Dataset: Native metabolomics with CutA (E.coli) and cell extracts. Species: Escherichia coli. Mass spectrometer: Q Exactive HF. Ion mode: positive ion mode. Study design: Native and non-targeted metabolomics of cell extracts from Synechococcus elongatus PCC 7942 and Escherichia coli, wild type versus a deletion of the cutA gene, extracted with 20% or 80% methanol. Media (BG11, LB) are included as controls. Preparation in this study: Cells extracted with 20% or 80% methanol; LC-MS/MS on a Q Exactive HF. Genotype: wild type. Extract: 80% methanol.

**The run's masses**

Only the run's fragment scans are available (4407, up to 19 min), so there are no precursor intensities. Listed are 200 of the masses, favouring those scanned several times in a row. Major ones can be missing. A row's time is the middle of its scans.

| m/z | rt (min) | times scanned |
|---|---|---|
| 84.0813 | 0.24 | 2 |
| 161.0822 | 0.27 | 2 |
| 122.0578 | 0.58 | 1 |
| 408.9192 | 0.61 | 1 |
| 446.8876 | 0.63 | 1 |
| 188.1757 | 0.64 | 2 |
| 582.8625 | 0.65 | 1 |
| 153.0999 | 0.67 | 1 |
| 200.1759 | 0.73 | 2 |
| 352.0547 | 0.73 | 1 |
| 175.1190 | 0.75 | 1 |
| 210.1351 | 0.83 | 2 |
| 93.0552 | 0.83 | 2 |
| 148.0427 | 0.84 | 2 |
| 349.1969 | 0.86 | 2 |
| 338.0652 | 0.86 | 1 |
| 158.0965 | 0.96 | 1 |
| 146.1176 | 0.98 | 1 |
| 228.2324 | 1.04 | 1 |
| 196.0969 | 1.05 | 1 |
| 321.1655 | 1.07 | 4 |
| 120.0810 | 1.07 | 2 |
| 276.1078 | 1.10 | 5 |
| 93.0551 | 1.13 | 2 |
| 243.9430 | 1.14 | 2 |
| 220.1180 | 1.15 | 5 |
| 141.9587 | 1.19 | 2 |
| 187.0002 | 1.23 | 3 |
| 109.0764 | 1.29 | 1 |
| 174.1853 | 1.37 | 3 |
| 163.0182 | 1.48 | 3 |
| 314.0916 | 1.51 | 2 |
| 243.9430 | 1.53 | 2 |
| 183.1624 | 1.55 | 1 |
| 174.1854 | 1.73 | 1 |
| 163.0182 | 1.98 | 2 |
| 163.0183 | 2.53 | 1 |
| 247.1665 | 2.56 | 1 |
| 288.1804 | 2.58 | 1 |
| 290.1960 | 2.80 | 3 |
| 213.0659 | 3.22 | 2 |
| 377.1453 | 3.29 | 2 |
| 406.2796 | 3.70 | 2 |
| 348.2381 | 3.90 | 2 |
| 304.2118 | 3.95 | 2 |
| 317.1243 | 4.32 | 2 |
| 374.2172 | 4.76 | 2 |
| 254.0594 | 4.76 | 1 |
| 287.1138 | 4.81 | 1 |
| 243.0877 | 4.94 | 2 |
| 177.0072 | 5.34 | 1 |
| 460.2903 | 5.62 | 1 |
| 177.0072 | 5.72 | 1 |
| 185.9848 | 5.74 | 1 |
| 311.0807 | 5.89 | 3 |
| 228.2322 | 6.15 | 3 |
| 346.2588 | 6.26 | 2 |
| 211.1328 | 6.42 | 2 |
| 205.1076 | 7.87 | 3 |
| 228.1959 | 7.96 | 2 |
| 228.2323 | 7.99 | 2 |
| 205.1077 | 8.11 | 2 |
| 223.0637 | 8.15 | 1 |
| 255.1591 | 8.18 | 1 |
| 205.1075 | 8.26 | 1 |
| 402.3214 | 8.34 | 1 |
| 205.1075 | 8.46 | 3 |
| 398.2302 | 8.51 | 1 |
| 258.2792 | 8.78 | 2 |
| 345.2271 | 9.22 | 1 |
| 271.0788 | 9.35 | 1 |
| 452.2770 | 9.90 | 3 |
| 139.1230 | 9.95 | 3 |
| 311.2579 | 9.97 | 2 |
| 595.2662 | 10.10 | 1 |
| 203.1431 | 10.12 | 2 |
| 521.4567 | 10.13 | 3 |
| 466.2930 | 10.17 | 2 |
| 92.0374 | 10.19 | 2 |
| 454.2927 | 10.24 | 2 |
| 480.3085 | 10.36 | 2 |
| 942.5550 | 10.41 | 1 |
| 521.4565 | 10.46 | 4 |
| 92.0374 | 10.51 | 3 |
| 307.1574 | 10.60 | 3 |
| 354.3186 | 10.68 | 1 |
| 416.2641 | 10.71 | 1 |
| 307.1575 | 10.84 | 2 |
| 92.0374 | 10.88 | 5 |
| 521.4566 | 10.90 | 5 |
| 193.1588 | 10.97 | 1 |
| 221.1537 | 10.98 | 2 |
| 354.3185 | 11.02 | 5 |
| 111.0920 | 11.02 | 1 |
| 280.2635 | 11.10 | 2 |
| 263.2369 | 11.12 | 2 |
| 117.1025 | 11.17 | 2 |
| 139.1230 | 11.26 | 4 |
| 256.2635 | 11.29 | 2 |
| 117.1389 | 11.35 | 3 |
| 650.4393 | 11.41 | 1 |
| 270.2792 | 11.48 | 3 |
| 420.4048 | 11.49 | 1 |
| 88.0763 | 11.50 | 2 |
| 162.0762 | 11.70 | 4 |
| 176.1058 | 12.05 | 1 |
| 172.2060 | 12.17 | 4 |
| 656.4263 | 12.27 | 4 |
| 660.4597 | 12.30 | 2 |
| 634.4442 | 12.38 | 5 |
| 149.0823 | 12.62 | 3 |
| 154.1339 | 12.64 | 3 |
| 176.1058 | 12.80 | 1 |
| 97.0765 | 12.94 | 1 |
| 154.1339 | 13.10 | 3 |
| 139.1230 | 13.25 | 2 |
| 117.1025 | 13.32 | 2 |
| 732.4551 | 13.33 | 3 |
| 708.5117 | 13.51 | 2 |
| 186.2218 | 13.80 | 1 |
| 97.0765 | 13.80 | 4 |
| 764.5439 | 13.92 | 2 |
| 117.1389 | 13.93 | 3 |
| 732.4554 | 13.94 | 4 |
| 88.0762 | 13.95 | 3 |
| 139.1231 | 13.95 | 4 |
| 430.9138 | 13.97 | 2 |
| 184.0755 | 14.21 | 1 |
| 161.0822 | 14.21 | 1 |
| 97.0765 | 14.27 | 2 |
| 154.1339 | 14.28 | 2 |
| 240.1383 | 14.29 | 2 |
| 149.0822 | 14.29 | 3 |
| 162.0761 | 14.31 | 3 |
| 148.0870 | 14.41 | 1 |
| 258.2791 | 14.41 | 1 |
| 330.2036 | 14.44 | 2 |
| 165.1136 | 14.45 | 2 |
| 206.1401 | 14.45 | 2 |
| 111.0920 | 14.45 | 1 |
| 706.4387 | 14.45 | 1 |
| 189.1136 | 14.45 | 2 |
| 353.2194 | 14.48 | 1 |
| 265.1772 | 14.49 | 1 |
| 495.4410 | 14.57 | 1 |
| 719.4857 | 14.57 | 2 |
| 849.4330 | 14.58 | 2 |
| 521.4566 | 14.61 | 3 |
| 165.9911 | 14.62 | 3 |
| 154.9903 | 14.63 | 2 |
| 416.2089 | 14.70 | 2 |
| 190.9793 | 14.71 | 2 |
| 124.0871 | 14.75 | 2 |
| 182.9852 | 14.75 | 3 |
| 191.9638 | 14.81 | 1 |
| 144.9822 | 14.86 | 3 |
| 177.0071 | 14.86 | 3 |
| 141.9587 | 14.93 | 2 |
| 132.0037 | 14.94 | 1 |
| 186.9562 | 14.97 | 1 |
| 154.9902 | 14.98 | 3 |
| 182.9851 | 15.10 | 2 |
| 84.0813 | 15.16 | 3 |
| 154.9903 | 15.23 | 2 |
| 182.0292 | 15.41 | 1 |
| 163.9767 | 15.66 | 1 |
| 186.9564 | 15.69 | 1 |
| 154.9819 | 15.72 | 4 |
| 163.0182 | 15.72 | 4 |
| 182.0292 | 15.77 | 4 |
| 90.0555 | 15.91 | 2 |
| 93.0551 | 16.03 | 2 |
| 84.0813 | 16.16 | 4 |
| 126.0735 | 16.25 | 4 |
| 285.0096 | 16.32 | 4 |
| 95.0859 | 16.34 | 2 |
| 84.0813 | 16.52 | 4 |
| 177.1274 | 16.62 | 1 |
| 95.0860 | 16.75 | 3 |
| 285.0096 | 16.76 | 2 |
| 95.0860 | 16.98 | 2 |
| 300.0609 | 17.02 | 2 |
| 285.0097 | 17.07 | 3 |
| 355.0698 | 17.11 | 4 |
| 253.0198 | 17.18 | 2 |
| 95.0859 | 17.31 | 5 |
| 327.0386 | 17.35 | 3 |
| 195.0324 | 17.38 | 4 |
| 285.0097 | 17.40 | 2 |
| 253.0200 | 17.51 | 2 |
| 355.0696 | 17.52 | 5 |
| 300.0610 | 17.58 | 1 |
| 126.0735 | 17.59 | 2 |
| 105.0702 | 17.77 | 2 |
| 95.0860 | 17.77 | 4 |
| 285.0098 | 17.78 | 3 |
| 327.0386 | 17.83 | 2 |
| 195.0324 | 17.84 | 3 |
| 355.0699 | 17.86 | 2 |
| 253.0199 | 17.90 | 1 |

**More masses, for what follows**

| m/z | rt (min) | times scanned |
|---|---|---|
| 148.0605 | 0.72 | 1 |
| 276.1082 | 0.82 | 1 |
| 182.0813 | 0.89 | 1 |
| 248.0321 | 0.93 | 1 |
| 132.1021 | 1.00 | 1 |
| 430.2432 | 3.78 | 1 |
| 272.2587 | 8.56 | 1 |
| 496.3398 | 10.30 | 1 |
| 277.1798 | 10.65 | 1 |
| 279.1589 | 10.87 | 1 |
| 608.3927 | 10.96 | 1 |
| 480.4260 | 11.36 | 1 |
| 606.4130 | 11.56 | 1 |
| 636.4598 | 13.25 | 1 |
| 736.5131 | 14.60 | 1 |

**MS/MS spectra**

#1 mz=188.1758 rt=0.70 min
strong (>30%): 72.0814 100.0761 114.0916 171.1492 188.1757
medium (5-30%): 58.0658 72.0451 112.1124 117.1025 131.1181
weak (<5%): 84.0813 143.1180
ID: Best structure, with high confidence: N8-Acetylspermidine, CC(=O)NCCCCNCCCN (C9H21N3O, [M+H]+).
Ranked candidates for C9H21N3O [M+H]+: N8-Acetylspermidine, CC(=O)NCCCCNCCCN 0.96; not listed 0.04
Fragment ions: 188.1757 C9H22N3O+ (precursor); 171.1492 C9H19N2O+ (NH3 lost); 131.1181 C6H15N2O+ (C3H7N lost); 117.1025 C5H13N2O+ (C4H9N lost); 114.0916 C6H12NO+ (C3H10N2 lost); 112.1124 C7H14N+ (C2H8N2O lost); 100.0761 C5H10NO+ (C4H12N2 lost); 84.0813 C5H10N+; 72.0814 C4H10N+; 72.0451 C3H6NO+; 58.0658 C3H8N+

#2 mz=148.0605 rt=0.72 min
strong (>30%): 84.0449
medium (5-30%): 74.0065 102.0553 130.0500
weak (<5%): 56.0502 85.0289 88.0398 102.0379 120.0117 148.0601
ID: [M+H]+, C5H9NO4, O=C(O)C(N)CCC(=O)O, glutamic acid [level 2].
Fragment ions: 148.0601 C5H10NO4+ (precursor); 130.0500 C5H8NO3+ (H2O lost); 102.0553 C4H8NO2+ (CH2O2 lost); 85.0289 C4H5O2+ (CH5NO2 lost); 84.0449 C4H6NO+ (CH2O2 + H2O lost); 56.0502 C3H6N+ (C2H4O4 lost)

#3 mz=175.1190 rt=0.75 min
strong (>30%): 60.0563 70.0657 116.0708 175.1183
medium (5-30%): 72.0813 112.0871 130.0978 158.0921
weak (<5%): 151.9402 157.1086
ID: Level 2: Arginine | C6H14N4O2 | [M+H]+ | N=C(N)NCCCC(N)C(=O)O.
Fragment ions: 175.1183 C6H15N4O2+ (precursor); 158.0921 C6H12N3O2+ (NH3 lost); 157.1086 C6H13N4O+ (H2O lost); 130.0978 C5H12N3O+ (CH3NO lost); 116.0708 C5H10NO2+ (CH5N3 lost); 112.0871 C5H10N3+ (CH5NO2 lost); 72.0813 C4H10N+; 70.0657 C4H8N+

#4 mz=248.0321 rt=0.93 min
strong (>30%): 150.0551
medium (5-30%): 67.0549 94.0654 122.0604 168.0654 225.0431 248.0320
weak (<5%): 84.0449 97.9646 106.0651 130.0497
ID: Pyridoxal 5'-phosphate, C8H10NO6P, [M+H]+, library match (level 2). SMILES Cc1ncc(COP(=O)(O)O)c(C=O)c1O.
Fragment ions: 248.0320 C8H11NO6P+ (precursor); 168.0654 C8H10NO3+ (HPO3 lost); 150.0551 C8H8NO2+ (H3PO4 lost); 122.0604 C7H8NO+; 106.0651 C7H8N+; 94.0654 C6H8N+; 67.0549 C5H7+

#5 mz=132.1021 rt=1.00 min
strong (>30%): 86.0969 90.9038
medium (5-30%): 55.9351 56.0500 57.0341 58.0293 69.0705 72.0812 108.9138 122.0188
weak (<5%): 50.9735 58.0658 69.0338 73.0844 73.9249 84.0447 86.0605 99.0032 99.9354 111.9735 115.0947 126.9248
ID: [M+H]+ of C6H13NO2; a weak lead is Leucine, CC(C)CC(N)C(=O)O or something close to it. Class: Carboxylic acids and derivatives.
Fragment ions: 86.0969 C5H12N+ (CH2O2 lost); 84.0447 C4H6NO+; 72.0812 C4H10N+ (C2H4O2 lost); 69.0705 C5H9+ (CH5NO2 lost); 58.0293 C2H4NO+ (C4H10O lost); 57.0341 C3H5O+ (C3H9NO lost); 56.0500 C3H6N+ (C3H8O2 lost)

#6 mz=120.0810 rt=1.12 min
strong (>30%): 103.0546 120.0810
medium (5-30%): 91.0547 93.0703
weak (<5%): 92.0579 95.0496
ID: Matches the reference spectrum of Phenylethanolamine. Formula C8H11NO, ion [M+H-H2O]+, structure NCC(O)c1ccccc1.
Fragment ions: 120.0810 C8H10N+ (precursor); 103.0546 C8H7+ (NH3 lost); 93.0703 C7H9+ (HCN lost); 91.0547 C7H7+ benzyl/tropylium

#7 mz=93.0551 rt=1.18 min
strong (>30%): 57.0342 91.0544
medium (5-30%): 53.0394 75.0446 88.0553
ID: [M+H]+ of C3H8O3; a weak lead is Glycerol, OCC(O)CO or something close to it.
Ranked candidates for C3H8O3 [M+H]+: Glycerol, OCC(O)CO 0.49; not listed 0.51
Fragment ions: 75.0446 C3H7O2+ (H2O lost); 57.0342 C3H5O+ (2 H2O lost)

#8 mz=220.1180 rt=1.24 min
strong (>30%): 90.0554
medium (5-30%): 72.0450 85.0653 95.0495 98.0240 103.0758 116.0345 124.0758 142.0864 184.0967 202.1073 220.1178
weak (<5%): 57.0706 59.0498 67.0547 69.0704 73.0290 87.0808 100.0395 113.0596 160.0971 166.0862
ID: [M+H]+, C9H17NO5, CC(C)(CO)C(O)C(=O)NCCC(=O)O, pantothenic acid [level 2].
Fragment ions: 220.1178 C9H18NO5+ (precursor); 202.1073 C9H16NO4+ (H2O lost); 184.0967 C9H14NO3+ (2 H2O lost); 166.0862 C9H12NO2+ (3 H2O lost); 160.0971 C7H14NO3+ (C2H4O2 lost); 142.0864 C7H12NO2+ (C2H6O3 lost); 124.0758 C7H10NO+; 116.0345 C4H6NO3+; 113.0596 C6H9O2+; 103.0758 C5H11O2+; 100.0395 C4H6NO2+; 98.0240 C4H4NO2+; 95.0495 C6H7O+; 90.0554 C3H8NO2+; 87.0808 C5H11O+; 85.0653 C5H9O+; 73.0290 C3H5O2+; 72.0450 C3H6NO+; 69.0704 C5H9+; 67.0547 C5H7+; 59.0498 C3H7O+; 57.0706 C4H9+

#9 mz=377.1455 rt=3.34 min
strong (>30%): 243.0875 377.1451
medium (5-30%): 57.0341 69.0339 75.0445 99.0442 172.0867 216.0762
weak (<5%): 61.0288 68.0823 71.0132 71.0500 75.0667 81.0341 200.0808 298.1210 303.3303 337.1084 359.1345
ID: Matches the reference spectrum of Riboflavin. Formula C17H20N4O6, ion [M+H]+, structure Cc1cc2nc3c(=O)[nH]c(=O)nc-3n(CC(O)C(O)C(O)CO)c2cc1C. No standard was run, so an isomer is possible.
Fragment ions: 377.1451 C17H21N4O6+ (precursor); 172.0867 C10H10N3+; 99.0442 C5H7O2+; 81.0341 C5H5O+; 75.0445 C3H7O2+; 71.0500 C4H7O+; 71.0132 C3H3O2+; 69.0339 C4H5O+; 61.0288 C2H5O2+; 57.0341 C3H5O+

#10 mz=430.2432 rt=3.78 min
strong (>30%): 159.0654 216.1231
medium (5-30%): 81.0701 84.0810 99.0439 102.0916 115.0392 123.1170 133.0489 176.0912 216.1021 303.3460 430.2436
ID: [M+H]+ of C21H35NO8; best candidate, uncertain: COC(=O)CCC(=O)OCCN1C(C)(C)CC(OC(=O)CCC(=O)OC)CC1(C)C.
Ranked candidates for C21H35NO8 [M+H]+: COC(=O)CCC(=O)OCCN1C(C)(C)CC(OC(=O)CCC(=O)OC)CC1(C)C 0.66; not listed 0.34
Fragment ions: 430.2436 C21H36NO8+ (precursor); 216.1231 C10H18NO4+; 216.1021 C13H14NO2+; 176.0912 C7H14NO4+; 159.0654 C7H11O4+; 133.0489 C5H9O4+; 123.1170 C9H15+; 115.0392 C5H7O3+; 102.0916 C5H12NO+; 99.0439 C5H7O2+; 84.0810 C5H10N+; 81.0701 C6H9+

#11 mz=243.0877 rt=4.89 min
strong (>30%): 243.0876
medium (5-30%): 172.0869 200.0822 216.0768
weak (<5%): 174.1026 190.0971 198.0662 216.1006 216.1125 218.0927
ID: Putatively lumichrome (C12H10N4O2, [M+H]+): Cc1cc2nc3nc(O)nc(O)c3nc2cc1C No standard was run, so an isomer is possible.
Fragment ions: 243.0876 C12H11N4O2+ (precursor); 216.0768 C11H10N3O2+ (HCN lost); 200.0822 C11H10N3O+ (HNCO lost); 198.0662 C11H8N3O+ (CH3NO lost); 172.0869 C10H10N3+ (C2HNO2 lost)

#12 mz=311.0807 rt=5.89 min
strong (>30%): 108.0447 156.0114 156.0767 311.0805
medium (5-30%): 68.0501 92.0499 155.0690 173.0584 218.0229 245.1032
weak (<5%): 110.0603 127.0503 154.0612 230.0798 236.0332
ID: Neutral formula C12H14N4O4S ([M+H]+); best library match Sulfadimethoxine, SMILES COc1cc(NS(=O)(=O)c2ccc(N)cc2)nc(OC)n1. Ambiguous: Sulfadoxine (COc1ncnc(NS(=O)(=O)c2ccc(N)cc2)c1OC) fits too.
Fragment ions: 311.0805 C12H15N4O4S+ (precursor); 245.1032 C12H13N4O2+ (H2O2S lost); 218.0229 C6H8N3O4S+ (C6H7N lost); 156.0767 C6H10N3O2+; 156.0114 C6H6NO2S+; 154.0612 C6H8N3O2+; 127.0503 C5H7N2O2+; 110.0603 C6H8NO+; 108.0447 C6H6NO+; 92.0499 C6H6N+; 68.0501 C4H6N+

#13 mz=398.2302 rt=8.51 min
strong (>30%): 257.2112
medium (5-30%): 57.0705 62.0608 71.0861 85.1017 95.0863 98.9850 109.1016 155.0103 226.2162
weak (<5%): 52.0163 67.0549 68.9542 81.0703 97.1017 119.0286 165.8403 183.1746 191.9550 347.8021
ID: Lipid: LPE 12:0 (C17H36NO7P, [M+H]+). Branching and the place of the chain on the backbone are not determined.
Fragment ions: 257.2112 C15H29O3+; 226.2162 C14H28NO+; 183.1746 C12H23O+; 155.0103 C3H8O5P+; 109.1016 C8H13+; 98.9850 H4O4P+; 97.1017 C7H13+; 95.0863 C7H11+; 85.1017 C6H13+; 71.0861 C5H11+; 62.0608 C2H8NO+; 57.0705 C4H9+

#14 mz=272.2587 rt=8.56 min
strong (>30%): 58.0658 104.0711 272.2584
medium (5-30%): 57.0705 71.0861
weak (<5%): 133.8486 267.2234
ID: [M+H]+ of C16H33NO2; probably 2-(Dodecyldimethylammonio)acetate, CCCCCCCCCCCC[N+](C)(C)CC(=O)[O-] or a near isomer.
Fragment ions: 272.2584 C16H34NO2+ (precursor); 104.0711 C4H10NO2+; 71.0861 C5H11+; 58.0658 C3H8N+; 57.0705 C4H9+

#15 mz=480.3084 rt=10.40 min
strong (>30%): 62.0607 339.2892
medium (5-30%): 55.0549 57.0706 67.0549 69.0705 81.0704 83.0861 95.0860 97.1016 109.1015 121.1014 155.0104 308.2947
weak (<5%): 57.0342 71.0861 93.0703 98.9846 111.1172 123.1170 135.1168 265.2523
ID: Level 3: LPE 18:1 | C23H46NO7P | [M+H]+. The chain is known only by its carbons and double bonds.
Fragment ions: 339.2892 C21H39O3+; 308.2947 C20H38NO+; 265.2523 C18H33O+; 155.0104 C3H8O5P+; 135.1168 C10H15+; 121.1014 C9H13+; 109.1015 C8H13+; 98.9846 H4O4P+; 97.1016 C7H13+; 95.0860 C7H11+; 83.0861 C6H11+; 81.0704 C6H9+; 69.0705 C5H9+; 67.0549 C5H7+; 62.0607 C2H8NO+; 57.0706 C4H9+; 55.0549 C4H7+

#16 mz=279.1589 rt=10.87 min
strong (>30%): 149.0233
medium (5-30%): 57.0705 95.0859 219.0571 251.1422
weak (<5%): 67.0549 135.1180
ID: [M+H]+ of C16H22O4; probably Dibutyl phthalate, CCCCOC(=O)c1ccccc1C(=O)OCCCC or a near isomer. Class: Benzene and substituted derivatives.
Fragment ions: 149.0233 C8H5O3+; 135.1180 C10H15+; 95.0859 C7H11+; 57.0705 C4H9+

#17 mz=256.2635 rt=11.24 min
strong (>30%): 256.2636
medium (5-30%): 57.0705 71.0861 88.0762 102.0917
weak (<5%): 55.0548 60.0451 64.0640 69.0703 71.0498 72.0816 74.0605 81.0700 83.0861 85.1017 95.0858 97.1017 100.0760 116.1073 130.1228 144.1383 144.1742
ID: [M+H]+ of C16H33NO; probably Palmitamide, CCCCCCCCCCCCCCCC(N)=O or a near isomer.
Fragment ions: 256.2636 C16H34NO+ (precursor); 144.1742 C9H22N+; 144.1383 C8H18NO+; 130.1228 C7H16NO+; 116.1073 C6H14NO+; 102.0917 C5H12NO+; 100.0760 C5H10NO+; 97.1017 C7H13+; 88.0762 C4H10NO+; 85.1017 C6H13+; 83.0861 C6H11+; 74.0605 C3H8NO+; 72.0816 C4H10N+; 71.0861 C5H11+; 71.0498 C4H7O+; 69.0703 C5H9+; 57.0705 C4H9+; 55.0548 C4H7+

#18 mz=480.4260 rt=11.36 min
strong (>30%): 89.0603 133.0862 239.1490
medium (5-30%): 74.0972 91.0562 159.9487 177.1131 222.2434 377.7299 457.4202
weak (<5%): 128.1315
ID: [M+NH4]+ of C26H54O6; a weak lead is 2-[2-[2-[2-(2-hexadecoxyethoxy)ethoxy]ethoxy]ethoxy]ethanol, CCCCCCCCCCCCCCCCOCCOCCOCCOCCOCCO or something close to it.
Fragment ions: 239.1490 C10H23O6+

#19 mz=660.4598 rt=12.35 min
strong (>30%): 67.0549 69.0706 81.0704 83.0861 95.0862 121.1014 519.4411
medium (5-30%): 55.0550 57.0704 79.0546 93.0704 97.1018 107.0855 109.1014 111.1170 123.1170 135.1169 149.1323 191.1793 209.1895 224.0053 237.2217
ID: Lipid: PE 30:2 (C35H66NO8P, [M+H]+). Only the total of carbons and double bonds is known.
Fragment ions: 519.4411 C33H59O4+; 237.2217 C16H29O+; 209.1895 C14H25O+; 191.1793 C14H23+; 149.1323 C11H17+; 135.1169 C10H15+; 123.1170 C9H15+; 121.1014 C9H13+; 111.1170 C8H15+; 109.1014 C8H13+; 107.0855 C8H11+; 97.1018 C7H13+; 95.0862 C7H11+; 93.0704 C7H9+; 83.0861 C6H11+; 81.0704 C6H9+; 79.0546 C6H7+; 69.0706 C5H9+; 67.0549 C5H7+; 57.0704 C4H9+; 55.0550 C4H7+

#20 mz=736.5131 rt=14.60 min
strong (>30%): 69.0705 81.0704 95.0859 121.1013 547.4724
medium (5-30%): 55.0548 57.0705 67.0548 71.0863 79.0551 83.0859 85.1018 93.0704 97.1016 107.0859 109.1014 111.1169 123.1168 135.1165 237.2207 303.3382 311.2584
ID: Fragments are those of a phosphatidylglycerol (or its isomer BMP). Mass fits PG 32:2, C38H71O10P, as [M+NH4]+.
Fragment ions: 547.4724 C35H63O4+; 311.2584 C19H35O3+; 135.1165 C10H15+; 123.1168 C9H15+; 121.1013 C9H13+; 111.1169 C8H15+; 109.1014 C8H13+; 107.0859 C8H11+; 97.1016 C7H13+; 95.0859 C7H11+; 93.0704 C7H9+; 85.1018 C6H13+; 83.0859 C6H11+; 81.0704 C6H9+; 79.0551 C6H7+; 71.0863 C5H11+; 69.0705 C5H9+; 67.0548 C5H7+; 57.0705 C4H9+; 55.0548 C4H7+

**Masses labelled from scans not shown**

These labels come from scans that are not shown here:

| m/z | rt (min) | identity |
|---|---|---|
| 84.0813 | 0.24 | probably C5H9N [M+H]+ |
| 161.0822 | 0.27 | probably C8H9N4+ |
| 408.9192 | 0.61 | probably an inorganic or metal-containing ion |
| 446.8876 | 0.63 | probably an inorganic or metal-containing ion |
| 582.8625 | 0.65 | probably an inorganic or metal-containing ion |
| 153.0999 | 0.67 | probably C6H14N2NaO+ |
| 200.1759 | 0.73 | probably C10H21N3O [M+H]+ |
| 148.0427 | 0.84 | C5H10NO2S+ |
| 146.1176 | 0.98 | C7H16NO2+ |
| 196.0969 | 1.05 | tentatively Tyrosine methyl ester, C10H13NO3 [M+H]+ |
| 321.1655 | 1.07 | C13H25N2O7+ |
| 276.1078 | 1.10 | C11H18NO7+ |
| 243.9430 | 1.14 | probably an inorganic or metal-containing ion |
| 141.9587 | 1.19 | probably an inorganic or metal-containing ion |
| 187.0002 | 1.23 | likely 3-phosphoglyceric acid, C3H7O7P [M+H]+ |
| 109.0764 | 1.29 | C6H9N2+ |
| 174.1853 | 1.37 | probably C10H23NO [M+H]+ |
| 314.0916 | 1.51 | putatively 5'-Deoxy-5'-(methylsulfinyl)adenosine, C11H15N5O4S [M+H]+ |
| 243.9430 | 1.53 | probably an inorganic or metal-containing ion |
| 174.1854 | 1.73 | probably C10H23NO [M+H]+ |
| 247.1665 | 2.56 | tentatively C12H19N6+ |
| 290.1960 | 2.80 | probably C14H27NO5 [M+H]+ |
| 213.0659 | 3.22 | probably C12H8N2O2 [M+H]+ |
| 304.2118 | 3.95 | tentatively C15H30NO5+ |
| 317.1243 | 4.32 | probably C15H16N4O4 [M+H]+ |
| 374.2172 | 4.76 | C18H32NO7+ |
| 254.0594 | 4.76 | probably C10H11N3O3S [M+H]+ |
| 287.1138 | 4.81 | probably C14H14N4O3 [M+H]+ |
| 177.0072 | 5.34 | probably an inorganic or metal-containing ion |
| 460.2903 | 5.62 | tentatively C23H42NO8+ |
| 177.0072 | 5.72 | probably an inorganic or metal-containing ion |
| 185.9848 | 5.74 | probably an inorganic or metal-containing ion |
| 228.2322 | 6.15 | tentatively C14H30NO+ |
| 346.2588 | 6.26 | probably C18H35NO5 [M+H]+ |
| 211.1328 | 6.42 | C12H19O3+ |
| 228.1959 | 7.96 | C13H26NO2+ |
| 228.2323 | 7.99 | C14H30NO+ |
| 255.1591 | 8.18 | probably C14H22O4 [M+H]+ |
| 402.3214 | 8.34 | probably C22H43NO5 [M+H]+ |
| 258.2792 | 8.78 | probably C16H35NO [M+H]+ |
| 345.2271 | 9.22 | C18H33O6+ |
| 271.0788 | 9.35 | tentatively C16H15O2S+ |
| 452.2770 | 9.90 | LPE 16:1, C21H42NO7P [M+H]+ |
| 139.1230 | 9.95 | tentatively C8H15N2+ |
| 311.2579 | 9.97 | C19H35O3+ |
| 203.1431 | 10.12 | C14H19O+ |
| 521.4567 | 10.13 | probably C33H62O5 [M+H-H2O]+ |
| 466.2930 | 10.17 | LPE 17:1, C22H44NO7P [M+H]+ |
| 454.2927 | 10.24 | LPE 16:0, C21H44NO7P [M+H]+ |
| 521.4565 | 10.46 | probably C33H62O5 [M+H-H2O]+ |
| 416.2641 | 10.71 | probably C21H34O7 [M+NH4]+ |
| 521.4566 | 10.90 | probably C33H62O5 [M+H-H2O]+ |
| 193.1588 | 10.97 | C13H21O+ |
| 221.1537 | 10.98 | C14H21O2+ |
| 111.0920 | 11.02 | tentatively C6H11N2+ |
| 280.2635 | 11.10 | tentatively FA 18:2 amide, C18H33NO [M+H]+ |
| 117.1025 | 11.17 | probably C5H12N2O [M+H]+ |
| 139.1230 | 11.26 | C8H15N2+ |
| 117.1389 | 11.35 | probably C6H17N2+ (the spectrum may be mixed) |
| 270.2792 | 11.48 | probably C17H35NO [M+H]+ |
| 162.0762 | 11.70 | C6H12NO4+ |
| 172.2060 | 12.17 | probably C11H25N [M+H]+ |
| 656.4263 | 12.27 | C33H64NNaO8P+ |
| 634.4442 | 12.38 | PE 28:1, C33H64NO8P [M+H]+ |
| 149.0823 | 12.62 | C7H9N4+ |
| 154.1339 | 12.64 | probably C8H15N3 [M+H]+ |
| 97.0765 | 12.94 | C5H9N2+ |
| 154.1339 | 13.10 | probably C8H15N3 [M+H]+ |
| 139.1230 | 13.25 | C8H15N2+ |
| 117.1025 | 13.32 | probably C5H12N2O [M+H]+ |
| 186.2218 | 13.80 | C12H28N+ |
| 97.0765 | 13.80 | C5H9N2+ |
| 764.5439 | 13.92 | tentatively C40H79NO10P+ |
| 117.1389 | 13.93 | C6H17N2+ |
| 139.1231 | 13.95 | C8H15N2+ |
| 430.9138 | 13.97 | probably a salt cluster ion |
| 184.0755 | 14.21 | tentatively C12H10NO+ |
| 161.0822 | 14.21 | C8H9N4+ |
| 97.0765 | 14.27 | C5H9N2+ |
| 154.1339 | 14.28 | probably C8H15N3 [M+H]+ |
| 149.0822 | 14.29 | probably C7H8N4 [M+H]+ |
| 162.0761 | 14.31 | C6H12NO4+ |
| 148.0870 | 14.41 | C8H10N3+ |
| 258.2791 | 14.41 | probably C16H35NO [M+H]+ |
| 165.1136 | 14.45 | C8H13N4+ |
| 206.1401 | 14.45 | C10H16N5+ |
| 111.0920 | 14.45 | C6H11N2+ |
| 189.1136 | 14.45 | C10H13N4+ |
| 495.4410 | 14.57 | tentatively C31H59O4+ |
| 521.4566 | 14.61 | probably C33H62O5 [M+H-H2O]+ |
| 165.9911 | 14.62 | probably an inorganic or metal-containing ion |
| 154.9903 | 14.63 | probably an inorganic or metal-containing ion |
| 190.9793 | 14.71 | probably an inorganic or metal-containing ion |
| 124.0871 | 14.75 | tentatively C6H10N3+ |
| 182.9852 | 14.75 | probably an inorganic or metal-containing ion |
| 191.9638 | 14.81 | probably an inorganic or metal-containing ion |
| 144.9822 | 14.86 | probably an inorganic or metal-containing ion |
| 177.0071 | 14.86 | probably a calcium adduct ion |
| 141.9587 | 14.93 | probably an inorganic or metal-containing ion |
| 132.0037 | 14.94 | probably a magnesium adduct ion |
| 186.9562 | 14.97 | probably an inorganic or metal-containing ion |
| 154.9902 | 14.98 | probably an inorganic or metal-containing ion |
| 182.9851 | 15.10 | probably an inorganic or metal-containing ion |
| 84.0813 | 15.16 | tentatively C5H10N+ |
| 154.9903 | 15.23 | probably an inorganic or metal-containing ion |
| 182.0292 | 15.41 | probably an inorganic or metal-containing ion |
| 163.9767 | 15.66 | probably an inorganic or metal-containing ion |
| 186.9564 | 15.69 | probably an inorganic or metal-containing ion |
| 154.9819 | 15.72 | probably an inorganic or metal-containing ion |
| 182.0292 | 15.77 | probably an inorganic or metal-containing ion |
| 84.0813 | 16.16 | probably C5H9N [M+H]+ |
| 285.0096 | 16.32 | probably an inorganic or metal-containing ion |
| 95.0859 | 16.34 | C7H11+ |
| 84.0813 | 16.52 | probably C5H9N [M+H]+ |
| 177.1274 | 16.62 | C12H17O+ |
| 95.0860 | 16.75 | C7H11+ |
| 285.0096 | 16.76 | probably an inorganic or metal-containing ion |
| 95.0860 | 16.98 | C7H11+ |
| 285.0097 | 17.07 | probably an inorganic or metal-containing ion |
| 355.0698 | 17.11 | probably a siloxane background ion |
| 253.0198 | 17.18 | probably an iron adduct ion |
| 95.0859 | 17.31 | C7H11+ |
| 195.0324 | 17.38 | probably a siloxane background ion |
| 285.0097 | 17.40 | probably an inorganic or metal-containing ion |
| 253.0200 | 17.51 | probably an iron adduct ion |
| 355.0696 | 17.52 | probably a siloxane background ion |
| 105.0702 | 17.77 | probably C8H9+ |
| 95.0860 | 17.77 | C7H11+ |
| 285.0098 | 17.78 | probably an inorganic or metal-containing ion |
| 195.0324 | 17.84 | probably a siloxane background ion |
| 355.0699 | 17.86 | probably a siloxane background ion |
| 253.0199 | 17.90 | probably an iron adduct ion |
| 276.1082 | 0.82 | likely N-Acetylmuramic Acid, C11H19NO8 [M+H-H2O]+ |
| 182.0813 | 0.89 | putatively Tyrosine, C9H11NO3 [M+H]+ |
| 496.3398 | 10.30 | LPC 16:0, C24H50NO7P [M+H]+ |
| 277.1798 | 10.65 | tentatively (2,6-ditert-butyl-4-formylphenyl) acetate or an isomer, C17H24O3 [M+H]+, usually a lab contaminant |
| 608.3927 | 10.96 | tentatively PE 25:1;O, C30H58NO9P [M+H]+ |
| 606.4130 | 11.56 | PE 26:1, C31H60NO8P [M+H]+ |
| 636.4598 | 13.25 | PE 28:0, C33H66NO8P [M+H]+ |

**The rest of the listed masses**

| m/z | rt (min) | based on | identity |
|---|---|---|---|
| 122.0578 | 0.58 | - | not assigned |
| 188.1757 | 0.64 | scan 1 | N8-Acetylspermidine, C9H21N3O [M+H]+ |
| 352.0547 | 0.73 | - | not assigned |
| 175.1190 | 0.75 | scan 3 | putatively Arginine, C6H14N4O2 [M+H]+ |
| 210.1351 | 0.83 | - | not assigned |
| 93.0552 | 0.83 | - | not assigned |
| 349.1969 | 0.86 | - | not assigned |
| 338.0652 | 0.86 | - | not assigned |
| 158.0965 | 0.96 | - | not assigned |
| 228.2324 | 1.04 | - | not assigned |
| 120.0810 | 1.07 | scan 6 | putatively Phenylethanolamine, C8H11NO [M+H-H2O]+ |
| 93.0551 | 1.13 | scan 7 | tentatively Glycerol or an isomer, C3H8O3 [M+H]+ |
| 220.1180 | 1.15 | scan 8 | putatively pantothenic acid, C9H17NO5 [M+H]+ |
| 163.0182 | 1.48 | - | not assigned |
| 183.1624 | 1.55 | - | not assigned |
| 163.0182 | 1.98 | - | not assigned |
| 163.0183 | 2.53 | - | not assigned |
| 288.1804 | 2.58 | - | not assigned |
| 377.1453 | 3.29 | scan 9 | putatively Riboflavin, C17H20N4O6 [M+H]+ |
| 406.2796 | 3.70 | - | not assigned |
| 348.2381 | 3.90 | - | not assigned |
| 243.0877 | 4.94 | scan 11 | putatively lumichrome, C12H10N4O2 [M+H]+ |
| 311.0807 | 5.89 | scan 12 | putatively Sulfadimethoxine or an isomer, C12H14N4O4S [M+H]+, often an added standard |
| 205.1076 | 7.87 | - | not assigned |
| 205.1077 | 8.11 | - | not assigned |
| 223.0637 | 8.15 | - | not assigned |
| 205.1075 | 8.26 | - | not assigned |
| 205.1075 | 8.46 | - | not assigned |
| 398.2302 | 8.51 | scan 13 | LPE 12:0, C17H36NO7P [M+H]+ |
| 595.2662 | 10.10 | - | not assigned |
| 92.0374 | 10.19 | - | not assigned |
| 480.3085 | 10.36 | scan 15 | LPE 18:1, C23H46NO7P [M+H]+ |
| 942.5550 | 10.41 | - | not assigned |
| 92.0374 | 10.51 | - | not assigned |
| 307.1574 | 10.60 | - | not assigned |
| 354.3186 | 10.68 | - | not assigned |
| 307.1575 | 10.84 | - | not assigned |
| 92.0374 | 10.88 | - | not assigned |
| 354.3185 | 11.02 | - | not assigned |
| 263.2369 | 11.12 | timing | probably [M+H-NH3]+ of the molecule that gives 280.2635 (tentatively FA 18:2 amide) |
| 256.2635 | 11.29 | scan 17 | likely Palmitamide or an isomer, C16H33NO [M+H]+, usually a lab contaminant |
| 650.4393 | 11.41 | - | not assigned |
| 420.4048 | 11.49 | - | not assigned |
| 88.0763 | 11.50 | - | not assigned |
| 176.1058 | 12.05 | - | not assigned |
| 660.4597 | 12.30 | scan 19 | PE 30:2, C35H66NO8P [M+H]+ |
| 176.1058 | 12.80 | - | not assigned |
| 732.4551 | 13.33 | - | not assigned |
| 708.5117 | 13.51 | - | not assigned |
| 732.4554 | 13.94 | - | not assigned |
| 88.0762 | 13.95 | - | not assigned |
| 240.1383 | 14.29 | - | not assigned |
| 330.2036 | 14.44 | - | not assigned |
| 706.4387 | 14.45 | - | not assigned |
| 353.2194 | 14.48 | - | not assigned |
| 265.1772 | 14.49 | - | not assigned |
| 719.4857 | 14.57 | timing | probably [M+H]+ of the molecule that gives 736.5131 (PG 32:2 or its isomer BMP) |
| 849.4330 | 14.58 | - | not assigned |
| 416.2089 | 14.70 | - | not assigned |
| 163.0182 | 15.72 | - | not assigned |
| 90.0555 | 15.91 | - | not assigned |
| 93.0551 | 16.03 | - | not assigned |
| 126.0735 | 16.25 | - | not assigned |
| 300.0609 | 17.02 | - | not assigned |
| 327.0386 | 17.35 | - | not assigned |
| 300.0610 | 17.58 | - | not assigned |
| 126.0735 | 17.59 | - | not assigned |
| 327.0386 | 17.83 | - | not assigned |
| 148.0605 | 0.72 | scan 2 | putatively glutamic acid, C5H9NO4 [M+H]+ |
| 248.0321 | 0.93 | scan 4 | putatively Pyridoxal 5'-phosphate, C8H10NO6P [M+H]+ |
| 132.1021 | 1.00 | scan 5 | tentatively Leucine or an isomer, C6H13NO2 [M+H]+ |
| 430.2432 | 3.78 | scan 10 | tentatively COC(=O)CCC(=O)OCCN1C(C)(C)CC(OC(=O)CCC(=O)OC)CC1(C)C, C21H35NO8 [M+H]+, usually a lab contaminant |
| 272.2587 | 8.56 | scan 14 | likely 2-(Dodecyldimethylammonio)acetate or an isomer, C16H33NO2 [M+H]+, usually a lab contaminant |
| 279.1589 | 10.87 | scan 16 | likely Dibutyl phthalate or an isomer, C16H22O4 [M+H]+, usually a lab contaminant |
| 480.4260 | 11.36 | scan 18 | tentatively 2-[2-[2-[2-(2-hexadecoxyethoxy)ethoxy]ethoxy]ethoxy]ethanol or an isomer, C26H54O6 [M+NH4]+, usually a lab contaminant |
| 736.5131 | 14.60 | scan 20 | PG 32:2 or its isomer BMP, C38H71O10P [M+NH4]+ |

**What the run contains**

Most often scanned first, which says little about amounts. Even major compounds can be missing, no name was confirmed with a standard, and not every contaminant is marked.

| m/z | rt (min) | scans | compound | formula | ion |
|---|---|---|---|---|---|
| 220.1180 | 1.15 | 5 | putatively pantothenic acid | C9H17NO5 | [M+H]+ |
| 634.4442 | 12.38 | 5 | PE 28:1 | C33H64NO8P | [M+H]+ |
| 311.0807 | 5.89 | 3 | putatively Sulfadimethoxine or an isomer, often an added standard | C12H14N4O4S | [M+H]+ |
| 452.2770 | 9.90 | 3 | LPE 16:1 | C21H42NO7P | [M+H]+ |
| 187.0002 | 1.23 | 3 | likely 3-phosphoglyceric acid | C3H7O7P | [M+H]+ |
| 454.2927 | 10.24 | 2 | LPE 16:0 | C21H44NO7P | [M+H]+ |
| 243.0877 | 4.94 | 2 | putatively lumichrome | C12H10N4O2 | [M+H]+ |
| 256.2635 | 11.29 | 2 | likely Palmitamide or an isomer, usually a lab contaminant | C16H33NO | [M+H]+ |
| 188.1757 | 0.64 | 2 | N8-Acetylspermidine | C9H21N3O | [M+H]+ |
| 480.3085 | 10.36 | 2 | LPE 18:1 | C23H46NO7P | [M+H]+ |
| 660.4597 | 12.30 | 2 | PE 30:2 | C35H66NO8P | [M+H]+ |
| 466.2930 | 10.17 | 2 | LPE 17:1 | C22H44NO7P | [M+H]+ |
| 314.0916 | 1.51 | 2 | putatively 5'-Deoxy-5'-(methylsulfinyl)adenosine | C11H15N5O4S | [M+H]+ |
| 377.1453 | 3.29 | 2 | putatively Riboflavin | C17H20N4O6 | [M+H]+ |
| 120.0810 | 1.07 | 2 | putatively Phenylethanolamine | C8H11NO | [M+H-H2O]+ |
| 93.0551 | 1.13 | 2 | tentatively Glycerol or an isomer | C3H8O3 | [M+H]+ |
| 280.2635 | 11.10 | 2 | tentatively FA 18:2 amide | C18H33NO | [M+H]+ |
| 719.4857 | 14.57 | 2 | PG 32:2 or its isomer BMP | C38H71O10P | probably [M+H]+ |
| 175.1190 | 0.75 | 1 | putatively Arginine | C6H14N4O2 | [M+H]+ |
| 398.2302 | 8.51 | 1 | LPE 12:0 | C17H36NO7P | [M+H]+ |
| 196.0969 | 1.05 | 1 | tentatively Tyrosine methyl ester | C10H13NO3 | [M+H]+ |
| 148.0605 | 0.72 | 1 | putatively glutamic acid | C5H9NO4 | [M+H]+ |
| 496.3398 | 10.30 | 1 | LPC 16:0 | C24H50NO7P | [M+H]+ |
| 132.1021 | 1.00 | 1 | tentatively Leucine or an isomer | C6H13NO2 | [M+H]+ |
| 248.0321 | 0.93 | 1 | putatively Pyridoxal 5'-phosphate | C8H10NO6P | [M+H]+ |
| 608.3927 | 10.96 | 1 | tentatively PE 25:1;O | C30H58NO9P | [M+H]+ |
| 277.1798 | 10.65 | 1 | tentatively (2,6-ditert-butyl-4-formylphenyl) acetate or an isomer, usually a lab contaminant | C17H24O3 | [M+H]+ |
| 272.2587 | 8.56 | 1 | likely 2-(Dodecyldimethylammonio)acetate or an isomer, usually a lab contaminant | C16H33NO2 | [M+H]+ |
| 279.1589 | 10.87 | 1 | likely Dibutyl phthalate or an isomer, usually a lab contaminant | C16H22O4 | [M+H]+ |
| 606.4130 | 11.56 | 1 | PE 26:1 | C31H60NO8P | [M+H]+ |
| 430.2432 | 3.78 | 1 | tentatively COC(=O)CCC(=O)OCCN1C(C)(C)CC(OC(=O)CCC(=O)OC)CC1(C)C, usually a lab contaminant | C21H35NO8 | [M+H]+ |
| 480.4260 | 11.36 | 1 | tentatively 2-[2-[2-[2-(2-hexadecoxyethoxy)ethoxy]ethoxy]ethoxy]ethanol or an isomer, usually a lab contaminant | C26H54O6 | [M+NH4]+ |
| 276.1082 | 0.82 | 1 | likely N-Acetylmuramic Acid | C11H19NO8 | [M+H-H2O]+ |
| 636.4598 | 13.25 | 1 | PE 28:0 | C33H66NO8P | [M+H]+ |
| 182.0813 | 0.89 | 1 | putatively Tyrosine | C9H11NO3 | [M+H]+ |